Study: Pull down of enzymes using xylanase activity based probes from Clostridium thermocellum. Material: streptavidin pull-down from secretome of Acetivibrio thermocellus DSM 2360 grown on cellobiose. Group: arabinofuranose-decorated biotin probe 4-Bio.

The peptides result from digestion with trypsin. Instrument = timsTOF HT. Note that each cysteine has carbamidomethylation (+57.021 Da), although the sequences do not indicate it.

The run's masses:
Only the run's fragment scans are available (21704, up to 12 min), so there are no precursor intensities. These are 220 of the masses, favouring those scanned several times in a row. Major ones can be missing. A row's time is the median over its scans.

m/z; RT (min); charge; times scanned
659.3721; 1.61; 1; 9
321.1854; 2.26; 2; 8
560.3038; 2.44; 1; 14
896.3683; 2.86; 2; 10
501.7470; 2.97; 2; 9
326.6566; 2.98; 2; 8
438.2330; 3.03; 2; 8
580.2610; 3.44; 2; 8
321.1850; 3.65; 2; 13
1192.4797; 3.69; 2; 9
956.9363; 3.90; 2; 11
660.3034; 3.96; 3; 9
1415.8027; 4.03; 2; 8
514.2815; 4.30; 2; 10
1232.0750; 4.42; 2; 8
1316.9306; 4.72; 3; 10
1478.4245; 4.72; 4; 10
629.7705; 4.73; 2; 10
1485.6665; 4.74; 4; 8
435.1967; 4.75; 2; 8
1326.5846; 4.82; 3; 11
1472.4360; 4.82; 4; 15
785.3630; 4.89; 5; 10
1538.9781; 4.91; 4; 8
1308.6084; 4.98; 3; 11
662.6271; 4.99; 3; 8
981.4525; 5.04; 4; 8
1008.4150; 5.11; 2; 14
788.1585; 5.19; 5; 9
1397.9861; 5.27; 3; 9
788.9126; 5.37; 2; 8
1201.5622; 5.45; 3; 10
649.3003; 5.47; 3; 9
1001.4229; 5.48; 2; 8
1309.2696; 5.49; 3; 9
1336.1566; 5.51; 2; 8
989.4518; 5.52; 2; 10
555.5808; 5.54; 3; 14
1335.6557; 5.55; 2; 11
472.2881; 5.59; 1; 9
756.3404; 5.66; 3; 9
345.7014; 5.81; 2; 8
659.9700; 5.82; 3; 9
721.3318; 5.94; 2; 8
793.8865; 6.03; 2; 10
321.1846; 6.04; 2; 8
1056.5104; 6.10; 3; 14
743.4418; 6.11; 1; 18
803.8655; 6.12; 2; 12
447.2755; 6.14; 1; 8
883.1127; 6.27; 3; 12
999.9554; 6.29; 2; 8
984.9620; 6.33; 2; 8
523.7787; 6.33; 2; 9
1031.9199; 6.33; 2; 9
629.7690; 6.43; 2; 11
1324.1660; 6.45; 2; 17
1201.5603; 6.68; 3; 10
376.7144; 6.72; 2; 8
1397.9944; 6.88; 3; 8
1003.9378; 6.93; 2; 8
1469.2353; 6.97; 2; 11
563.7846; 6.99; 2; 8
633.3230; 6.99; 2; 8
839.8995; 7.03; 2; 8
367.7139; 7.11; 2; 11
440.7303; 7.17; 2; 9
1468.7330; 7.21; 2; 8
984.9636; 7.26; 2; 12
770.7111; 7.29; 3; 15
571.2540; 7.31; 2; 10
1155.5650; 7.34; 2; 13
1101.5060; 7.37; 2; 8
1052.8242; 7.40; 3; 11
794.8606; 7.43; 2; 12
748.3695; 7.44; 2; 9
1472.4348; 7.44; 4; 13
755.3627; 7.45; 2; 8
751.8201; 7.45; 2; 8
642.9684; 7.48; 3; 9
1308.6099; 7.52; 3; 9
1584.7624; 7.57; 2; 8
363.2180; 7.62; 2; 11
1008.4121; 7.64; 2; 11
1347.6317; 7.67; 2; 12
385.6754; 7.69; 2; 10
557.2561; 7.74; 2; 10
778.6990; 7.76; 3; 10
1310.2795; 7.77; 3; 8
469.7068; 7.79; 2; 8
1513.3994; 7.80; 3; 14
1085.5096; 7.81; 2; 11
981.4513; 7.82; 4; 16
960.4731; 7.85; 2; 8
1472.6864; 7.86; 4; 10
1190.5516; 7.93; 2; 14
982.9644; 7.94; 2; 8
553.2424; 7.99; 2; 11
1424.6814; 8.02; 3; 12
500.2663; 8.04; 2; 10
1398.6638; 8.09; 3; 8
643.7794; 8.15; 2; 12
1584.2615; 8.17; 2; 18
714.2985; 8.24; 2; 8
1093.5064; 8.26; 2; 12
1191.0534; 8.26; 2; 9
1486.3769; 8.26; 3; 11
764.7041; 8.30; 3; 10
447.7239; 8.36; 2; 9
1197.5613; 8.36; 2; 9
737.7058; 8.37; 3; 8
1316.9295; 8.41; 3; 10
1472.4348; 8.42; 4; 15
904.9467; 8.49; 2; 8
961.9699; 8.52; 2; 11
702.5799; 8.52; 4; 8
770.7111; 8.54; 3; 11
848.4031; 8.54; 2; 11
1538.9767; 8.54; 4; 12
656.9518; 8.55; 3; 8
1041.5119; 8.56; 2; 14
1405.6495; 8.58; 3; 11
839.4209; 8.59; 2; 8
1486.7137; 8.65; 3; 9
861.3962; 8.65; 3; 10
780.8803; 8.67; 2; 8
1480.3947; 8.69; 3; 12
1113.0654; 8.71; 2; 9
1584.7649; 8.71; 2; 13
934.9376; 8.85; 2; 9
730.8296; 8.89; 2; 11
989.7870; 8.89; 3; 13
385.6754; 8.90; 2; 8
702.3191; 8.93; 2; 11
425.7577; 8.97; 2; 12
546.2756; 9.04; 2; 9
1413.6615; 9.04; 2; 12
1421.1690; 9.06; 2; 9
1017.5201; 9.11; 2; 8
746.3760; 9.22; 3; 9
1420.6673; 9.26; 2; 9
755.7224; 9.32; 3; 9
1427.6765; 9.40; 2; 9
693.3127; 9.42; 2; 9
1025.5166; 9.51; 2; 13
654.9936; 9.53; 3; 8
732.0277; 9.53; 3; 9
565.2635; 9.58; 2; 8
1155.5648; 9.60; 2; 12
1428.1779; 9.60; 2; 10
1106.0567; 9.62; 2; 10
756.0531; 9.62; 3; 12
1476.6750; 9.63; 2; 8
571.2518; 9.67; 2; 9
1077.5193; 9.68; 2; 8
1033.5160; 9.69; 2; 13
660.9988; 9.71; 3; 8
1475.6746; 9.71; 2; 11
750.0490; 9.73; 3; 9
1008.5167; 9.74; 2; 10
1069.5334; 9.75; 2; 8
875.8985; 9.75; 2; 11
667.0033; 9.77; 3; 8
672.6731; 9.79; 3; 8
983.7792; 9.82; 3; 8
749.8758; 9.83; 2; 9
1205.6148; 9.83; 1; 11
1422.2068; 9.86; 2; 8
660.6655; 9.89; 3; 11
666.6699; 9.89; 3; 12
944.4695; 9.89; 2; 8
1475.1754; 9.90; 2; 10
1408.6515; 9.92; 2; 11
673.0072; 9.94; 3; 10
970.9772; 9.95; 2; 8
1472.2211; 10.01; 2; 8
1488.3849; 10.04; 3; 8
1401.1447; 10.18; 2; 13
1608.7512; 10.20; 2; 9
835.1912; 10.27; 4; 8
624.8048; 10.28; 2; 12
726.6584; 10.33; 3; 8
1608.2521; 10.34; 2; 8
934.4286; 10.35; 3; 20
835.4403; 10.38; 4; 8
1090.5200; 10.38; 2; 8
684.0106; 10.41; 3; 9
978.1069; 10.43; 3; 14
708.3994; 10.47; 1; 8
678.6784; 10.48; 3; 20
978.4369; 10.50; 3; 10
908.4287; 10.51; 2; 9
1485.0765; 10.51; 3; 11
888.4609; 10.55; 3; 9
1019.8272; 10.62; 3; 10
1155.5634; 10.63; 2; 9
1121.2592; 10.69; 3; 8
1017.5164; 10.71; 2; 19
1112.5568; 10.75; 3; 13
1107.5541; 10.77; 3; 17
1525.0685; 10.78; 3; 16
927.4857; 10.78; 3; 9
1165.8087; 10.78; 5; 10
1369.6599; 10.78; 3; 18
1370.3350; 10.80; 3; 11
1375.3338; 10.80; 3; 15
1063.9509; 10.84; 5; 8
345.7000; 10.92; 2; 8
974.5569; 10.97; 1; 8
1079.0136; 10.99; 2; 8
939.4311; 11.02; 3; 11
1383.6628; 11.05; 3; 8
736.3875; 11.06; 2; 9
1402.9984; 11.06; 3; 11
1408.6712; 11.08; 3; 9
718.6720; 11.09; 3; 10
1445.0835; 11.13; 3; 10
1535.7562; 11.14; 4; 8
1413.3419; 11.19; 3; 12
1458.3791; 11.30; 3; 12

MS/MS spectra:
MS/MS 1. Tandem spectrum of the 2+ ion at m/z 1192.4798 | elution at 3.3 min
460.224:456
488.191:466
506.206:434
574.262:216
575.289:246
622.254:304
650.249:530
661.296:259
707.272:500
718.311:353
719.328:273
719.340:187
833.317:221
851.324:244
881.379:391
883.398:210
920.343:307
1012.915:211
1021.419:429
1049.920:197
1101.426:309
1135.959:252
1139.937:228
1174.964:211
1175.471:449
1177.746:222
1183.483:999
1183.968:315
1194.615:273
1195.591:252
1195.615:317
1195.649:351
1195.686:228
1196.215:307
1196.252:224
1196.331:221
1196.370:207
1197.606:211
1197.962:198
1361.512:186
ID: GGGGGGYGSGGSSYGSGGGSYGSGGGGGGGR (0.90)
Annotation:
- y6, 460.224
- y8, 574.262
- y9, 661.296
- y10, 718.311
- y11, 881.379
- y25(2+), 1021.419
- y26(2+), 1049.920
- b7, 506.206
- b9, 650.249
- b10, 707.272
- b12, 851.324
- b14, 1101.426
- b7-H2O, 488.191
- b12-H2O, 833.317
- b13-H2O, 920.343
- a9, 622.254
- parent-H2O(2+), 1183.483
- parent-NH3(2+), 1183.968

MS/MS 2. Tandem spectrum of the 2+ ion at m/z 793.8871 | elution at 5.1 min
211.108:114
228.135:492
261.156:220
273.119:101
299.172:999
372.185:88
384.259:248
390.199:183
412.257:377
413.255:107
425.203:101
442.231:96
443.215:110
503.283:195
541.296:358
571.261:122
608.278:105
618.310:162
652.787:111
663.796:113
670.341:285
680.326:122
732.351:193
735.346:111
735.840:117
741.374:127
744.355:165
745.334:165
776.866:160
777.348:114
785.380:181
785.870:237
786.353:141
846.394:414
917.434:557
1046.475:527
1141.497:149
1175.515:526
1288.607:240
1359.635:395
ID: VQALEEANNDLENK (0.99)
Annotation:
- y2, 261.156
- y3, 390.199
- y4, 503.283
- y5, 618.310
- y6, 732.351
- y7, 846.394
- y8, 917.434
- y9, 1046.475
- y10, 1175.515
- y11, 1288.607
- y12, 1359.635
- y12(2+), 680.326
- y13(2+), 744.355
- b2, 228.135
- b3, 299.172
- b4, 412.257
- b5, 541.296
- b6, 670.341
- b7, 741.374
- y3-H2O, 372.185
- y13-H2O(2+), 735.346
- y13-NH3(2+), 735.840
- b2-NH3, 211.108
- a4, 384.259
- parent-NH3(2+), 785.380
- QALE internal, 442.231
- ALEE internal, 443.215

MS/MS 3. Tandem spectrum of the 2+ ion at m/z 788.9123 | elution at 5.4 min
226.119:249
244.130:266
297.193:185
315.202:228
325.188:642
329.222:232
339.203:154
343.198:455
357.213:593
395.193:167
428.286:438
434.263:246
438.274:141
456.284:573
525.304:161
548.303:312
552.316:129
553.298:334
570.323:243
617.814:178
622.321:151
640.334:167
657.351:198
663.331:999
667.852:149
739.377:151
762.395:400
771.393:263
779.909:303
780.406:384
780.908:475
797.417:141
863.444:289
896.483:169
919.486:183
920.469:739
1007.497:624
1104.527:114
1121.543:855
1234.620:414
ID: VGSVLNSGTVN(deam)NSSIK (0.85); or VGSVLNSGTVNN(deam)SSIK (0.10)
Annotation for the first candidate:
- y4, 434.263
- y5, 548.303
- y6, 663.331
- y7, 762.395
- y8, 863.444
- y9, 920.469
- y10, 1007.497
- y11, 1121.543
- y12, 1234.620
- y12(2+), 617.814
- y15(2+), 739.377
- b3, 244.130
- b4, 343.198
- b5, 456.284
- b6, 570.323
- b7, 657.351
- y3-H2O, 329.222
- y11-NH3, 1104.527
- b3-H2O, 226.119
- b4-H2O, 325.188
- b5-H2O, 438.274
- b6-H2O, 552.316
- b6-NH3, 553.298
- b7-NH3, 640.334
- b9-H2O, 797.417
- b10-H2O, 896.483
- a4, 315.202
- a5, 428.286
- parent-H2O(2+), 779.909
- parent-NH3(2+), 780.406
- GSVL internal, 357.213
- parent-NH3(2+) M+1, 780.908

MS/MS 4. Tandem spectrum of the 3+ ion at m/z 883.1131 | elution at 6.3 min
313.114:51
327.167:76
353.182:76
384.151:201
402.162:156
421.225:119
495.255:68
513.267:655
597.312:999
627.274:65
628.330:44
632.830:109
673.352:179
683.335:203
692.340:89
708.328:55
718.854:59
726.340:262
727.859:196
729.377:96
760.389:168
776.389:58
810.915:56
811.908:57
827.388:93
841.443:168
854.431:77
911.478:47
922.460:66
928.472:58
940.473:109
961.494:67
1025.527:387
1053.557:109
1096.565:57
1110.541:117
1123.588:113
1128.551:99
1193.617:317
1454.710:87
ID: DGASAPQVTLSTPSAAPAPSPAPAQETK (0.99)
Annotation:
- y6, 673.352
- y8, 841.443
- y8(2+), 421.225
- y9, 928.472
- y10, 1025.527
- y10(2+), 513.267
- y11, 1096.565
- y12, 1193.617
- y12(2+), 597.312
- y13(2+), 632.830
- y16(2+), 760.389
- y17(2+), 810.915
- y18(2+), 854.431
- y20(2+), 961.494
- y23(2+), 1123.588
- b5, 402.162
- b7, 627.274
- b8, 726.340
- b9, 827.388
- b10, 940.473
- b12, 1128.551
- b16, 1454.710
- b4-H2O, 313.114
- b5-H2O, 384.151
- b8-H2O, 708.328
- b10-H2O, 922.460
- b12-H2O, 1110.541
- ASAP internal, 327.167
- PAPS internal, 353.182
- PSAAPA internal, 495.255

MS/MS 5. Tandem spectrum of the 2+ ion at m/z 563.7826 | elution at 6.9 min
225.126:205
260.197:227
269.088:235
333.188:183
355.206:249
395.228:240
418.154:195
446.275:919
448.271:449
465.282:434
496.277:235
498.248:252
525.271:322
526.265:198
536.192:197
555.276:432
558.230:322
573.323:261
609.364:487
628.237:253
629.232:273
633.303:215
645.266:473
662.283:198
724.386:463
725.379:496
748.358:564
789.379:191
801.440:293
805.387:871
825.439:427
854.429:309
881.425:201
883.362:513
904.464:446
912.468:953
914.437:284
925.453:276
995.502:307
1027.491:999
ID: VDSTDYSVLK (0.99)
Annotation:
- y2, 260.197
- y5, 609.364
- y6, 724.386
- y7, 825.439
- y8, 912.468
- y9, 1027.491
- parent-NH3(2+), 555.276

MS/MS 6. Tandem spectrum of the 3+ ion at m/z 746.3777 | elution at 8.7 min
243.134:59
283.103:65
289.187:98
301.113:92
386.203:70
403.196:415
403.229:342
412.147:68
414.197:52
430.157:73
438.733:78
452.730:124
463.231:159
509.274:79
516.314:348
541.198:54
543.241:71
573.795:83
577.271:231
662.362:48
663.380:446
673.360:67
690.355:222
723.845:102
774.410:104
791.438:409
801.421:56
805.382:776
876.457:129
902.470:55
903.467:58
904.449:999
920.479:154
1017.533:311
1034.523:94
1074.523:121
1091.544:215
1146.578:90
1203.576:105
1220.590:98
ID: (+26)-LGEHNIDVLEGNEQFINAAK (0.75); or another sequence or form (0.25)
Annotation:
- y3, 289.187
- y4, 403.229
- y5, 516.314
- y6, 663.380
- y7, 791.438
- y8, 920.479
- y9, 1034.523
- y10, 1091.544
- y11, 1220.590
- b4, 463.231
- b5, 577.271
- b6, 690.355
- b7, 805.382
- b7(2+), 403.196
- b8, 904.449
- b8(2+), 452.730
- b9, 1017.533
- b9(2+), 509.274
- b10, 1146.578
- b10(2+), 573.795
- b13(2+), 723.845
- y4-NH3, 386.203
- y7-NH3, 774.410
- y8-H2O, 902.470
- y10-NH3, 1074.523
- a6, 662.362
- a8, 876.457
- LE internal, 243.134
- EGN-H2O internal, 283.103
- EGN internal, 301.113
- LEGN internal, 414.197
- EGNE internal, 430.157
- y8-H2O M+1, 903.467

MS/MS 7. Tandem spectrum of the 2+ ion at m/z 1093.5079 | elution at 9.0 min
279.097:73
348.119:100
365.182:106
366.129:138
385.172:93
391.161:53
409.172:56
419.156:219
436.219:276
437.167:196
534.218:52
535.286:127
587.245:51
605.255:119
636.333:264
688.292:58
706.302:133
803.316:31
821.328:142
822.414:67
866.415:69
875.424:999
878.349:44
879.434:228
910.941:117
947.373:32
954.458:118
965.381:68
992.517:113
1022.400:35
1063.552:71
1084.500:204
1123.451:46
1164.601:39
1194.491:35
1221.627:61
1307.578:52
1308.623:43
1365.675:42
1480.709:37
ID: YDSAPATDGSGTALGWTVAW(diox)K (0.90)
Annotation:
- y2, 365.182
- y3, 436.219
- y4, 535.286
- y5, 636.333
- y6, 822.414
- y7, 879.434
- y8, 992.517
- y9, 1063.552
- y10, 1164.601
- y11, 1221.627
- y13, 1365.675
- y14, 1480.709
- y17(2+), 875.424
- y18(2+), 910.941
- y19(2+), 954.458
- b2, 279.097
- b3, 366.129
- b4, 437.167
- b5, 534.218
- b6, 605.255
- b7, 706.302
- b8, 821.328
- b9, 878.349
- b10, 965.381
- b11, 1022.400
- b12, 1123.451
- b13, 1194.491
- b14, 1307.578
- y17-H2O(2+), 866.415
- b3-H2O, 348.119
- b4-H2O, 419.156
- b6-H2O, 587.245
- b7-H2O, 688.292
- b8-H2O, 803.316
- b10-H2O, 947.373
- a4, 409.172
- parent-H2O(2+), 1084.500
- PATD internal, 385.172

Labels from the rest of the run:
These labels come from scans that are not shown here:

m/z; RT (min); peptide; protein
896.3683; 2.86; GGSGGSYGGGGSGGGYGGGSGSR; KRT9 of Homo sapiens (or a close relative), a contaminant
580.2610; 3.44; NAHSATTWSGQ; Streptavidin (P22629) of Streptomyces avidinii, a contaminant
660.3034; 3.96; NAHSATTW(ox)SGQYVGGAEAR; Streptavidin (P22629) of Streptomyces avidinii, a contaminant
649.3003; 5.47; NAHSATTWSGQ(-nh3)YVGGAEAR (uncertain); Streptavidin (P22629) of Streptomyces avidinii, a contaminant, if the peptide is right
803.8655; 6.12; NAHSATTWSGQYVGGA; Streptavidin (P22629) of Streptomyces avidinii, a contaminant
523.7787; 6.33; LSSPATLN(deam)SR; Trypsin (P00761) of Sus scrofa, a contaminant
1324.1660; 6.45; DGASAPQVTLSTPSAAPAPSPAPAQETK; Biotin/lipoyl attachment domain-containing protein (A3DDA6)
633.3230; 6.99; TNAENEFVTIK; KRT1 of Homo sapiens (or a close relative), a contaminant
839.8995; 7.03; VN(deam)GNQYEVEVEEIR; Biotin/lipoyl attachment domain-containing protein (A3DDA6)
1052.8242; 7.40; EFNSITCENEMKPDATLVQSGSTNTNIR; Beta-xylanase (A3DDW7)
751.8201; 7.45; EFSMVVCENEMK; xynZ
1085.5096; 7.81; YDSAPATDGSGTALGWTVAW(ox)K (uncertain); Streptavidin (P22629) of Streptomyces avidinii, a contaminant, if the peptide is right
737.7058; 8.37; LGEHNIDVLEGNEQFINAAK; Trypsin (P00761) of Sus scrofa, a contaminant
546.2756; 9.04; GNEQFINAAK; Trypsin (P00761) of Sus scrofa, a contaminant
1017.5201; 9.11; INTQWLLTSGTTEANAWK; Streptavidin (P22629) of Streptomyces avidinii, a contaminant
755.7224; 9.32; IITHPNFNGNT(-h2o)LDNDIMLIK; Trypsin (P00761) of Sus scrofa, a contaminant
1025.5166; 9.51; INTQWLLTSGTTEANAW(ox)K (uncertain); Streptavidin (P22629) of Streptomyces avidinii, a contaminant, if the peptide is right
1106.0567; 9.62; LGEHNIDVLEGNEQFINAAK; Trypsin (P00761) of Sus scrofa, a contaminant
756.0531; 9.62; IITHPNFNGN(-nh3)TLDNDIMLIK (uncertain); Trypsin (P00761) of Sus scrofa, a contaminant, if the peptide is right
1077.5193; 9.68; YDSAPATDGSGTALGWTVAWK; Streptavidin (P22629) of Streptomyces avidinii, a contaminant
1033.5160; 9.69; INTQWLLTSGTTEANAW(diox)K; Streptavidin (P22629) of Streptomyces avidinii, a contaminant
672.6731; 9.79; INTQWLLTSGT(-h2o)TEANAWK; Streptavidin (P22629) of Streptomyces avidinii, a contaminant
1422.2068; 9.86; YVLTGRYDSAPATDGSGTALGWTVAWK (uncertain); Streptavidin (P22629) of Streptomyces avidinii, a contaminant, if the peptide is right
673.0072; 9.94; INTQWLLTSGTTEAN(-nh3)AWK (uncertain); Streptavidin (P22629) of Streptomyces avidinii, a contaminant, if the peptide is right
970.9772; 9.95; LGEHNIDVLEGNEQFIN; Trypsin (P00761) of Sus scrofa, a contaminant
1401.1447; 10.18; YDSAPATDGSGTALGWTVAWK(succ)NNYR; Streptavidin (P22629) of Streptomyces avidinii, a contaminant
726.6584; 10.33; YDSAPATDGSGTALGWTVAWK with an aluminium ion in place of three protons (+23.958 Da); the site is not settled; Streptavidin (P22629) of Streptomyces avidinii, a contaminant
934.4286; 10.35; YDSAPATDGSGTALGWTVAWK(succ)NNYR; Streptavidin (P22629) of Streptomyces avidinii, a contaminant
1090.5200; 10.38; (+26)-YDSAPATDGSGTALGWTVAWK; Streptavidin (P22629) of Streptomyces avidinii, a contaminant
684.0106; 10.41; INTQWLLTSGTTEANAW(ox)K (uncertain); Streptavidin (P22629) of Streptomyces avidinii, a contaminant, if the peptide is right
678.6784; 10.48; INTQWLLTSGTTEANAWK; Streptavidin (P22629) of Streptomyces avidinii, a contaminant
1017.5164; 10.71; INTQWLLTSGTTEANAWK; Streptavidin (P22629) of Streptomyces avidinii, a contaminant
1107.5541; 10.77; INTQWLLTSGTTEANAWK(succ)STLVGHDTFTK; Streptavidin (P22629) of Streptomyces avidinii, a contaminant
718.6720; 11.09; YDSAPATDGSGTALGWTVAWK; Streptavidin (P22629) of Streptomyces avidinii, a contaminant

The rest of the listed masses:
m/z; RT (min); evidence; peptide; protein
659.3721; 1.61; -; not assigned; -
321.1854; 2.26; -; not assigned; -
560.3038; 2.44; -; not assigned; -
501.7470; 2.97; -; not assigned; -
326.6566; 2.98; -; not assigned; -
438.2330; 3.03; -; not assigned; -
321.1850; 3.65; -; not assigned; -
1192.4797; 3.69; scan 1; GGGGGGYGSGGSSYGSGGGSYGSGGGGGGGR; KRT1 of Homo sapiens (or a close relative), a contaminant
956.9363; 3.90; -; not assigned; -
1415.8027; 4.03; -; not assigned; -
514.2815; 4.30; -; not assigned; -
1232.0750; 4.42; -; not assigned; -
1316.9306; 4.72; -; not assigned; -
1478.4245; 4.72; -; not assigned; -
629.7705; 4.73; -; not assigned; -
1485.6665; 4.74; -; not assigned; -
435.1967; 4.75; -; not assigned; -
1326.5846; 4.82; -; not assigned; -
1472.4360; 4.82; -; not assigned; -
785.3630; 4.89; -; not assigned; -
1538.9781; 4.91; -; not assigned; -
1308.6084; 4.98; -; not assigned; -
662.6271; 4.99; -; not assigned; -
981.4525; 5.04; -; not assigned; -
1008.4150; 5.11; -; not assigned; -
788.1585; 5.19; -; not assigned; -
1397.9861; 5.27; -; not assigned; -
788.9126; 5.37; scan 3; VGSVLNSGTVN(deam)NSSIK (site uncertain); Beta-xylanase (A3DDW7)
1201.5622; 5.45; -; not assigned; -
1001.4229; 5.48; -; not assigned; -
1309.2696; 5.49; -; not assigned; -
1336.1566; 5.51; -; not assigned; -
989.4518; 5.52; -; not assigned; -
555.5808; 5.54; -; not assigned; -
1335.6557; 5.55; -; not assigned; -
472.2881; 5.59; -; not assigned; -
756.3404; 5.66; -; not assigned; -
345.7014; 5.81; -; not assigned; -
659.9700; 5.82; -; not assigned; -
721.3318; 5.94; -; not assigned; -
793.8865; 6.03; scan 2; VQALEEANNDLENK; KRT9 of Homo sapiens (or a close relative), a contaminant
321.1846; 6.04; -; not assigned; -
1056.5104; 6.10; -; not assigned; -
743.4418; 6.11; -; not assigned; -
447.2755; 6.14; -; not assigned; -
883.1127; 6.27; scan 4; DGASAPQVTLSTPSAAPAPSPAPAQETK; Biotin/lipoyl attachment domain-containing protein (A3DDA6)
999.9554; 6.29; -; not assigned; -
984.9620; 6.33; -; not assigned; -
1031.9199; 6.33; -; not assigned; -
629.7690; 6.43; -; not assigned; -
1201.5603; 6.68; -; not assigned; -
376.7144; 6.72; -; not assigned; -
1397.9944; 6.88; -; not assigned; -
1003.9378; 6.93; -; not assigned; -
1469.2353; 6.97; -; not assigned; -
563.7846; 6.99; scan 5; VDSTDYSVLK; xynZ
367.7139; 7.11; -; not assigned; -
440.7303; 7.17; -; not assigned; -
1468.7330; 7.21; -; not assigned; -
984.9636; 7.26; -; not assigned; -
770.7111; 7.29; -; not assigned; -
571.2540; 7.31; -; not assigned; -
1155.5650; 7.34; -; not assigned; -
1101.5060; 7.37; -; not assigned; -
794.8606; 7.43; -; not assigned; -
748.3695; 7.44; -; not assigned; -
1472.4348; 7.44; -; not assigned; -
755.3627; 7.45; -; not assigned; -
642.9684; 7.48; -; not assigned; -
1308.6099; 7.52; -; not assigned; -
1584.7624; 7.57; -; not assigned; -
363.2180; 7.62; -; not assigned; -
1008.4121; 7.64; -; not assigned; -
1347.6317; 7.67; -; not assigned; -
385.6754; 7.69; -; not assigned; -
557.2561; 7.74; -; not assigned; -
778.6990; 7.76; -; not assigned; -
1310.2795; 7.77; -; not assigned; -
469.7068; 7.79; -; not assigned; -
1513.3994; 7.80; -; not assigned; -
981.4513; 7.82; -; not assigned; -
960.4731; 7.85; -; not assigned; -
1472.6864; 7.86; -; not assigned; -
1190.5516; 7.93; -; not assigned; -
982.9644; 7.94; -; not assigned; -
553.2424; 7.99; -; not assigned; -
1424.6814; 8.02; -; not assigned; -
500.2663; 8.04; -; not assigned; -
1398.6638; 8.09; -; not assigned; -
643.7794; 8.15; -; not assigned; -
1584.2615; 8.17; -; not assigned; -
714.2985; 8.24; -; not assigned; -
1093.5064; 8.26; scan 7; YDSAPATDGSGTALGWTVAW(diox)K; Streptavidin (P22629) of Streptomyces avidinii, a contaminant
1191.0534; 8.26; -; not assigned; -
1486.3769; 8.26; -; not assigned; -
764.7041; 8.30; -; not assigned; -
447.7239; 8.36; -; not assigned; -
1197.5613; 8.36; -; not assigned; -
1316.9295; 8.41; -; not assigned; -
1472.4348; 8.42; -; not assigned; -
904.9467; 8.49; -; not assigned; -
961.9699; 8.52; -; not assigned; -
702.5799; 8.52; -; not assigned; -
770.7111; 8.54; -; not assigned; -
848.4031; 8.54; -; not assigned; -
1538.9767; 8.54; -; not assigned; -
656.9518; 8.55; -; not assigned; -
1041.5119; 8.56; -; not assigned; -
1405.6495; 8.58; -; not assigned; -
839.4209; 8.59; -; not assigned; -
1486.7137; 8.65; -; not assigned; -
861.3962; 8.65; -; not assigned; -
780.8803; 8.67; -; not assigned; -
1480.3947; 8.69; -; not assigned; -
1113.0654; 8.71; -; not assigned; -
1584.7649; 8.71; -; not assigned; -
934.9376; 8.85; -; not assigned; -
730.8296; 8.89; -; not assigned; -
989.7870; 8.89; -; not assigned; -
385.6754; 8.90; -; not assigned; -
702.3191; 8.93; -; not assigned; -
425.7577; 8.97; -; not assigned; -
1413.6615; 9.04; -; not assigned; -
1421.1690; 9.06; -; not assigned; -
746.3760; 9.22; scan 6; (+26)-LGEHNIDVLEGNEQFINAAK (uncertain); Trypsin (P00761) of Sus scrofa, a contaminant, if the peptide is right
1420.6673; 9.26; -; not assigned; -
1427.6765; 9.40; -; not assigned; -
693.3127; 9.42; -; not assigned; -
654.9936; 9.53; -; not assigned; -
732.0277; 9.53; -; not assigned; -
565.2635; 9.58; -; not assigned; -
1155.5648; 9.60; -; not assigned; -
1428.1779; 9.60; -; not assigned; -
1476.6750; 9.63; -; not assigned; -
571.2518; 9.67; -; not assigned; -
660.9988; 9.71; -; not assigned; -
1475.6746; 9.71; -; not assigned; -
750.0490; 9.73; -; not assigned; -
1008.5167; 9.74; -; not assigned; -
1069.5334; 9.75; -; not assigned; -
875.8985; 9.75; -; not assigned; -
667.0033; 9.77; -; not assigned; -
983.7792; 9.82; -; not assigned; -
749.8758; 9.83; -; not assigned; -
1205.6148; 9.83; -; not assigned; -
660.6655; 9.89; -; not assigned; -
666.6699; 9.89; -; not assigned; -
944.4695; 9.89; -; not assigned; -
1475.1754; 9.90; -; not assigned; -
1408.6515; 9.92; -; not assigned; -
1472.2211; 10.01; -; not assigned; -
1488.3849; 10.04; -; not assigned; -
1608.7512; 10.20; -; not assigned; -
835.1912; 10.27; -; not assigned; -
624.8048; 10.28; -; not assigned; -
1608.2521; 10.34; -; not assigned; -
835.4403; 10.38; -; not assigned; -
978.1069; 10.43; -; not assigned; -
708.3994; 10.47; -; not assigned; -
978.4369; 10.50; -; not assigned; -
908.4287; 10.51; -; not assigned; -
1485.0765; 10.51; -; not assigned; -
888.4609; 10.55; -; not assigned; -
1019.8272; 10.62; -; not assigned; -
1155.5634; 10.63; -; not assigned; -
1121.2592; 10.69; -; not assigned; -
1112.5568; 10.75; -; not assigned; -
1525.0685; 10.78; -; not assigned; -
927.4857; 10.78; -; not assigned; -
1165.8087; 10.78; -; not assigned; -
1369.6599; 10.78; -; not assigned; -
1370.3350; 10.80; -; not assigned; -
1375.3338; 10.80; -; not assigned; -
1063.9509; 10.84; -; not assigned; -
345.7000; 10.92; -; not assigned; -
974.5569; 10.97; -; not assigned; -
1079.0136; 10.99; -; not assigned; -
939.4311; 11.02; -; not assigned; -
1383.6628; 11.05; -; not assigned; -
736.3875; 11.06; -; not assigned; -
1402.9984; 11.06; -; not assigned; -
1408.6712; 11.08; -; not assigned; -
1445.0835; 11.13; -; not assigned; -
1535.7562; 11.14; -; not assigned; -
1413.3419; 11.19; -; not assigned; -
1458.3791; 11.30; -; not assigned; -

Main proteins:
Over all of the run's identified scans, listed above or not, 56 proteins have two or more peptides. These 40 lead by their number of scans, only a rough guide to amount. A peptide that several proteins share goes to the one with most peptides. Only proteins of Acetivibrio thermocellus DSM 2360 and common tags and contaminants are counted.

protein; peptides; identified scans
Streptavidin (P22629, Streptomyces avidinii), a common contaminant; 64; 1349
Trypsin (P00761, Sus scrofa), a common contaminant; 40; 339
Endo-1,4-beta-xylanase Z (xynZ, P10478); 57; 204
Beta-xylanase (Cthe_0912, A3DDW7); 46; 170
Keratin, type II cytoskeletal 1 (KRT1, P04264, Homo sapiens), a common contaminant; 41; 149
Periplasmic binding protein/LacI transcriptional regulator (Cthe_0393, A3DCF2); 18; 91
Biotin/lipoyl attachment domain-containing protein (Cthe_0700, A3DDA6); 18; 77
Extracellular solute-binding protein family 1 (Cthe_1020, A3DE73); 24; 76
Keratin, type I cytoskeletal 10 (KRT10, P13645, Homo sapiens), a common contaminant; 24; 70
Keratin, type I cytoskeletal 9 (KRT9, P35527, Homo sapiens), a common contaminant; 27; 68
Carbohydrate binding family 6 (Cthe_2193, A3DHG6); 26; 65
Beta-xylanase (Cthe_1838, A3DGI0); 26; 46
Keratin, type II cytoskeletal 2 epidermal (KRT2, P35908, Homo sapiens), a common contaminant; 26; 39
Lipoprotein (Cthe_1555, A3DFQ2); 14; 24
Beta-xylanase (Cthe_2590, A3DIL1); 13; 24
Aldehyde-alcohol dehydrogenase (Cthe_0423, A3DCI2); 16; 21
Ig domain protein (Cthe_2348, A3DHX1); 15; 18
Keratin, type II cytoskeletal 5 (KRT5, P13647, Homo sapiens), a common contaminant; 12; 16
Keratin, type I cytoskeletal 14 (KRT14, P02533, Homo sapiens), a common contaminant; 8; 14
Copper amine oxidase-like domain-containing protein (Cthe_1912, A3DGQ2); 8; 12
Alcohol dehydrogenase GroES domain protein (Cthe_0388, A3DCE7); 8; 10
Carbohydrate-binding CenC domain protein (Cthe_2805, A3DJ75); 7; 8
Keratin, type I cytoskeletal 16 (KRT16, P08779, Homo sapiens), a common contaminant; 5; 7
Iron-containing alcohol dehydrogenase (Cthe_0394, A3DCF3); 5; 7
Keratin, type I cytoskeletal 17 (KRT17, Q04695, Homo sapiens), a common contaminant; 5; 6
Carbohydrate binding family 6 (Cthe_3012, A3DJS9); 5; 6
Flotillin-like protein FloA (floA, A3DDR3); 4; 6
Keratin, type II cytoskeletal 6A (KRT6A, P02538, Homo sapiens), a common contaminant; 5; 5
DUF4340 domain-containing protein (Cthe_2709, A3DIX9); 4; 5
Dermcidin (DCD, P81605, Homo sapiens), a common contaminant; 3; 5
NADH dehydrogenase (Quinone) (Cthe_0429, A3DCI8); 4; 4
Lipoprotein (Cthe_1098, A3DEF1); 4; 4
PpiC-type peptidyl-prolyl cis-trans isomerase (Cthe_0555, A3DCW2); 4; 4
Fructose-bisphosphate aldolase (Cthe_0349, A3DCA8); 4; 4
Glycosyltransferase 36 (Cthe_2989, A3DJQ6); 3; 4
Alkyl hydroperoxide reductase C (Cthe_1965, A3DGV4); 3; 4
Small RNA 2'-O-methyltransferase (Cthe_2767, A3DJ37); 2; 4
Phosphoenolpyruvate carboxykinase [GTP] (pckG, A3DJE3); 3; 3
Endoglucanase A (celA, A3DC29); 3; 3
Extracellular solute-binding protein family 3 (Cthe_1570, A3DFR7); 3; 3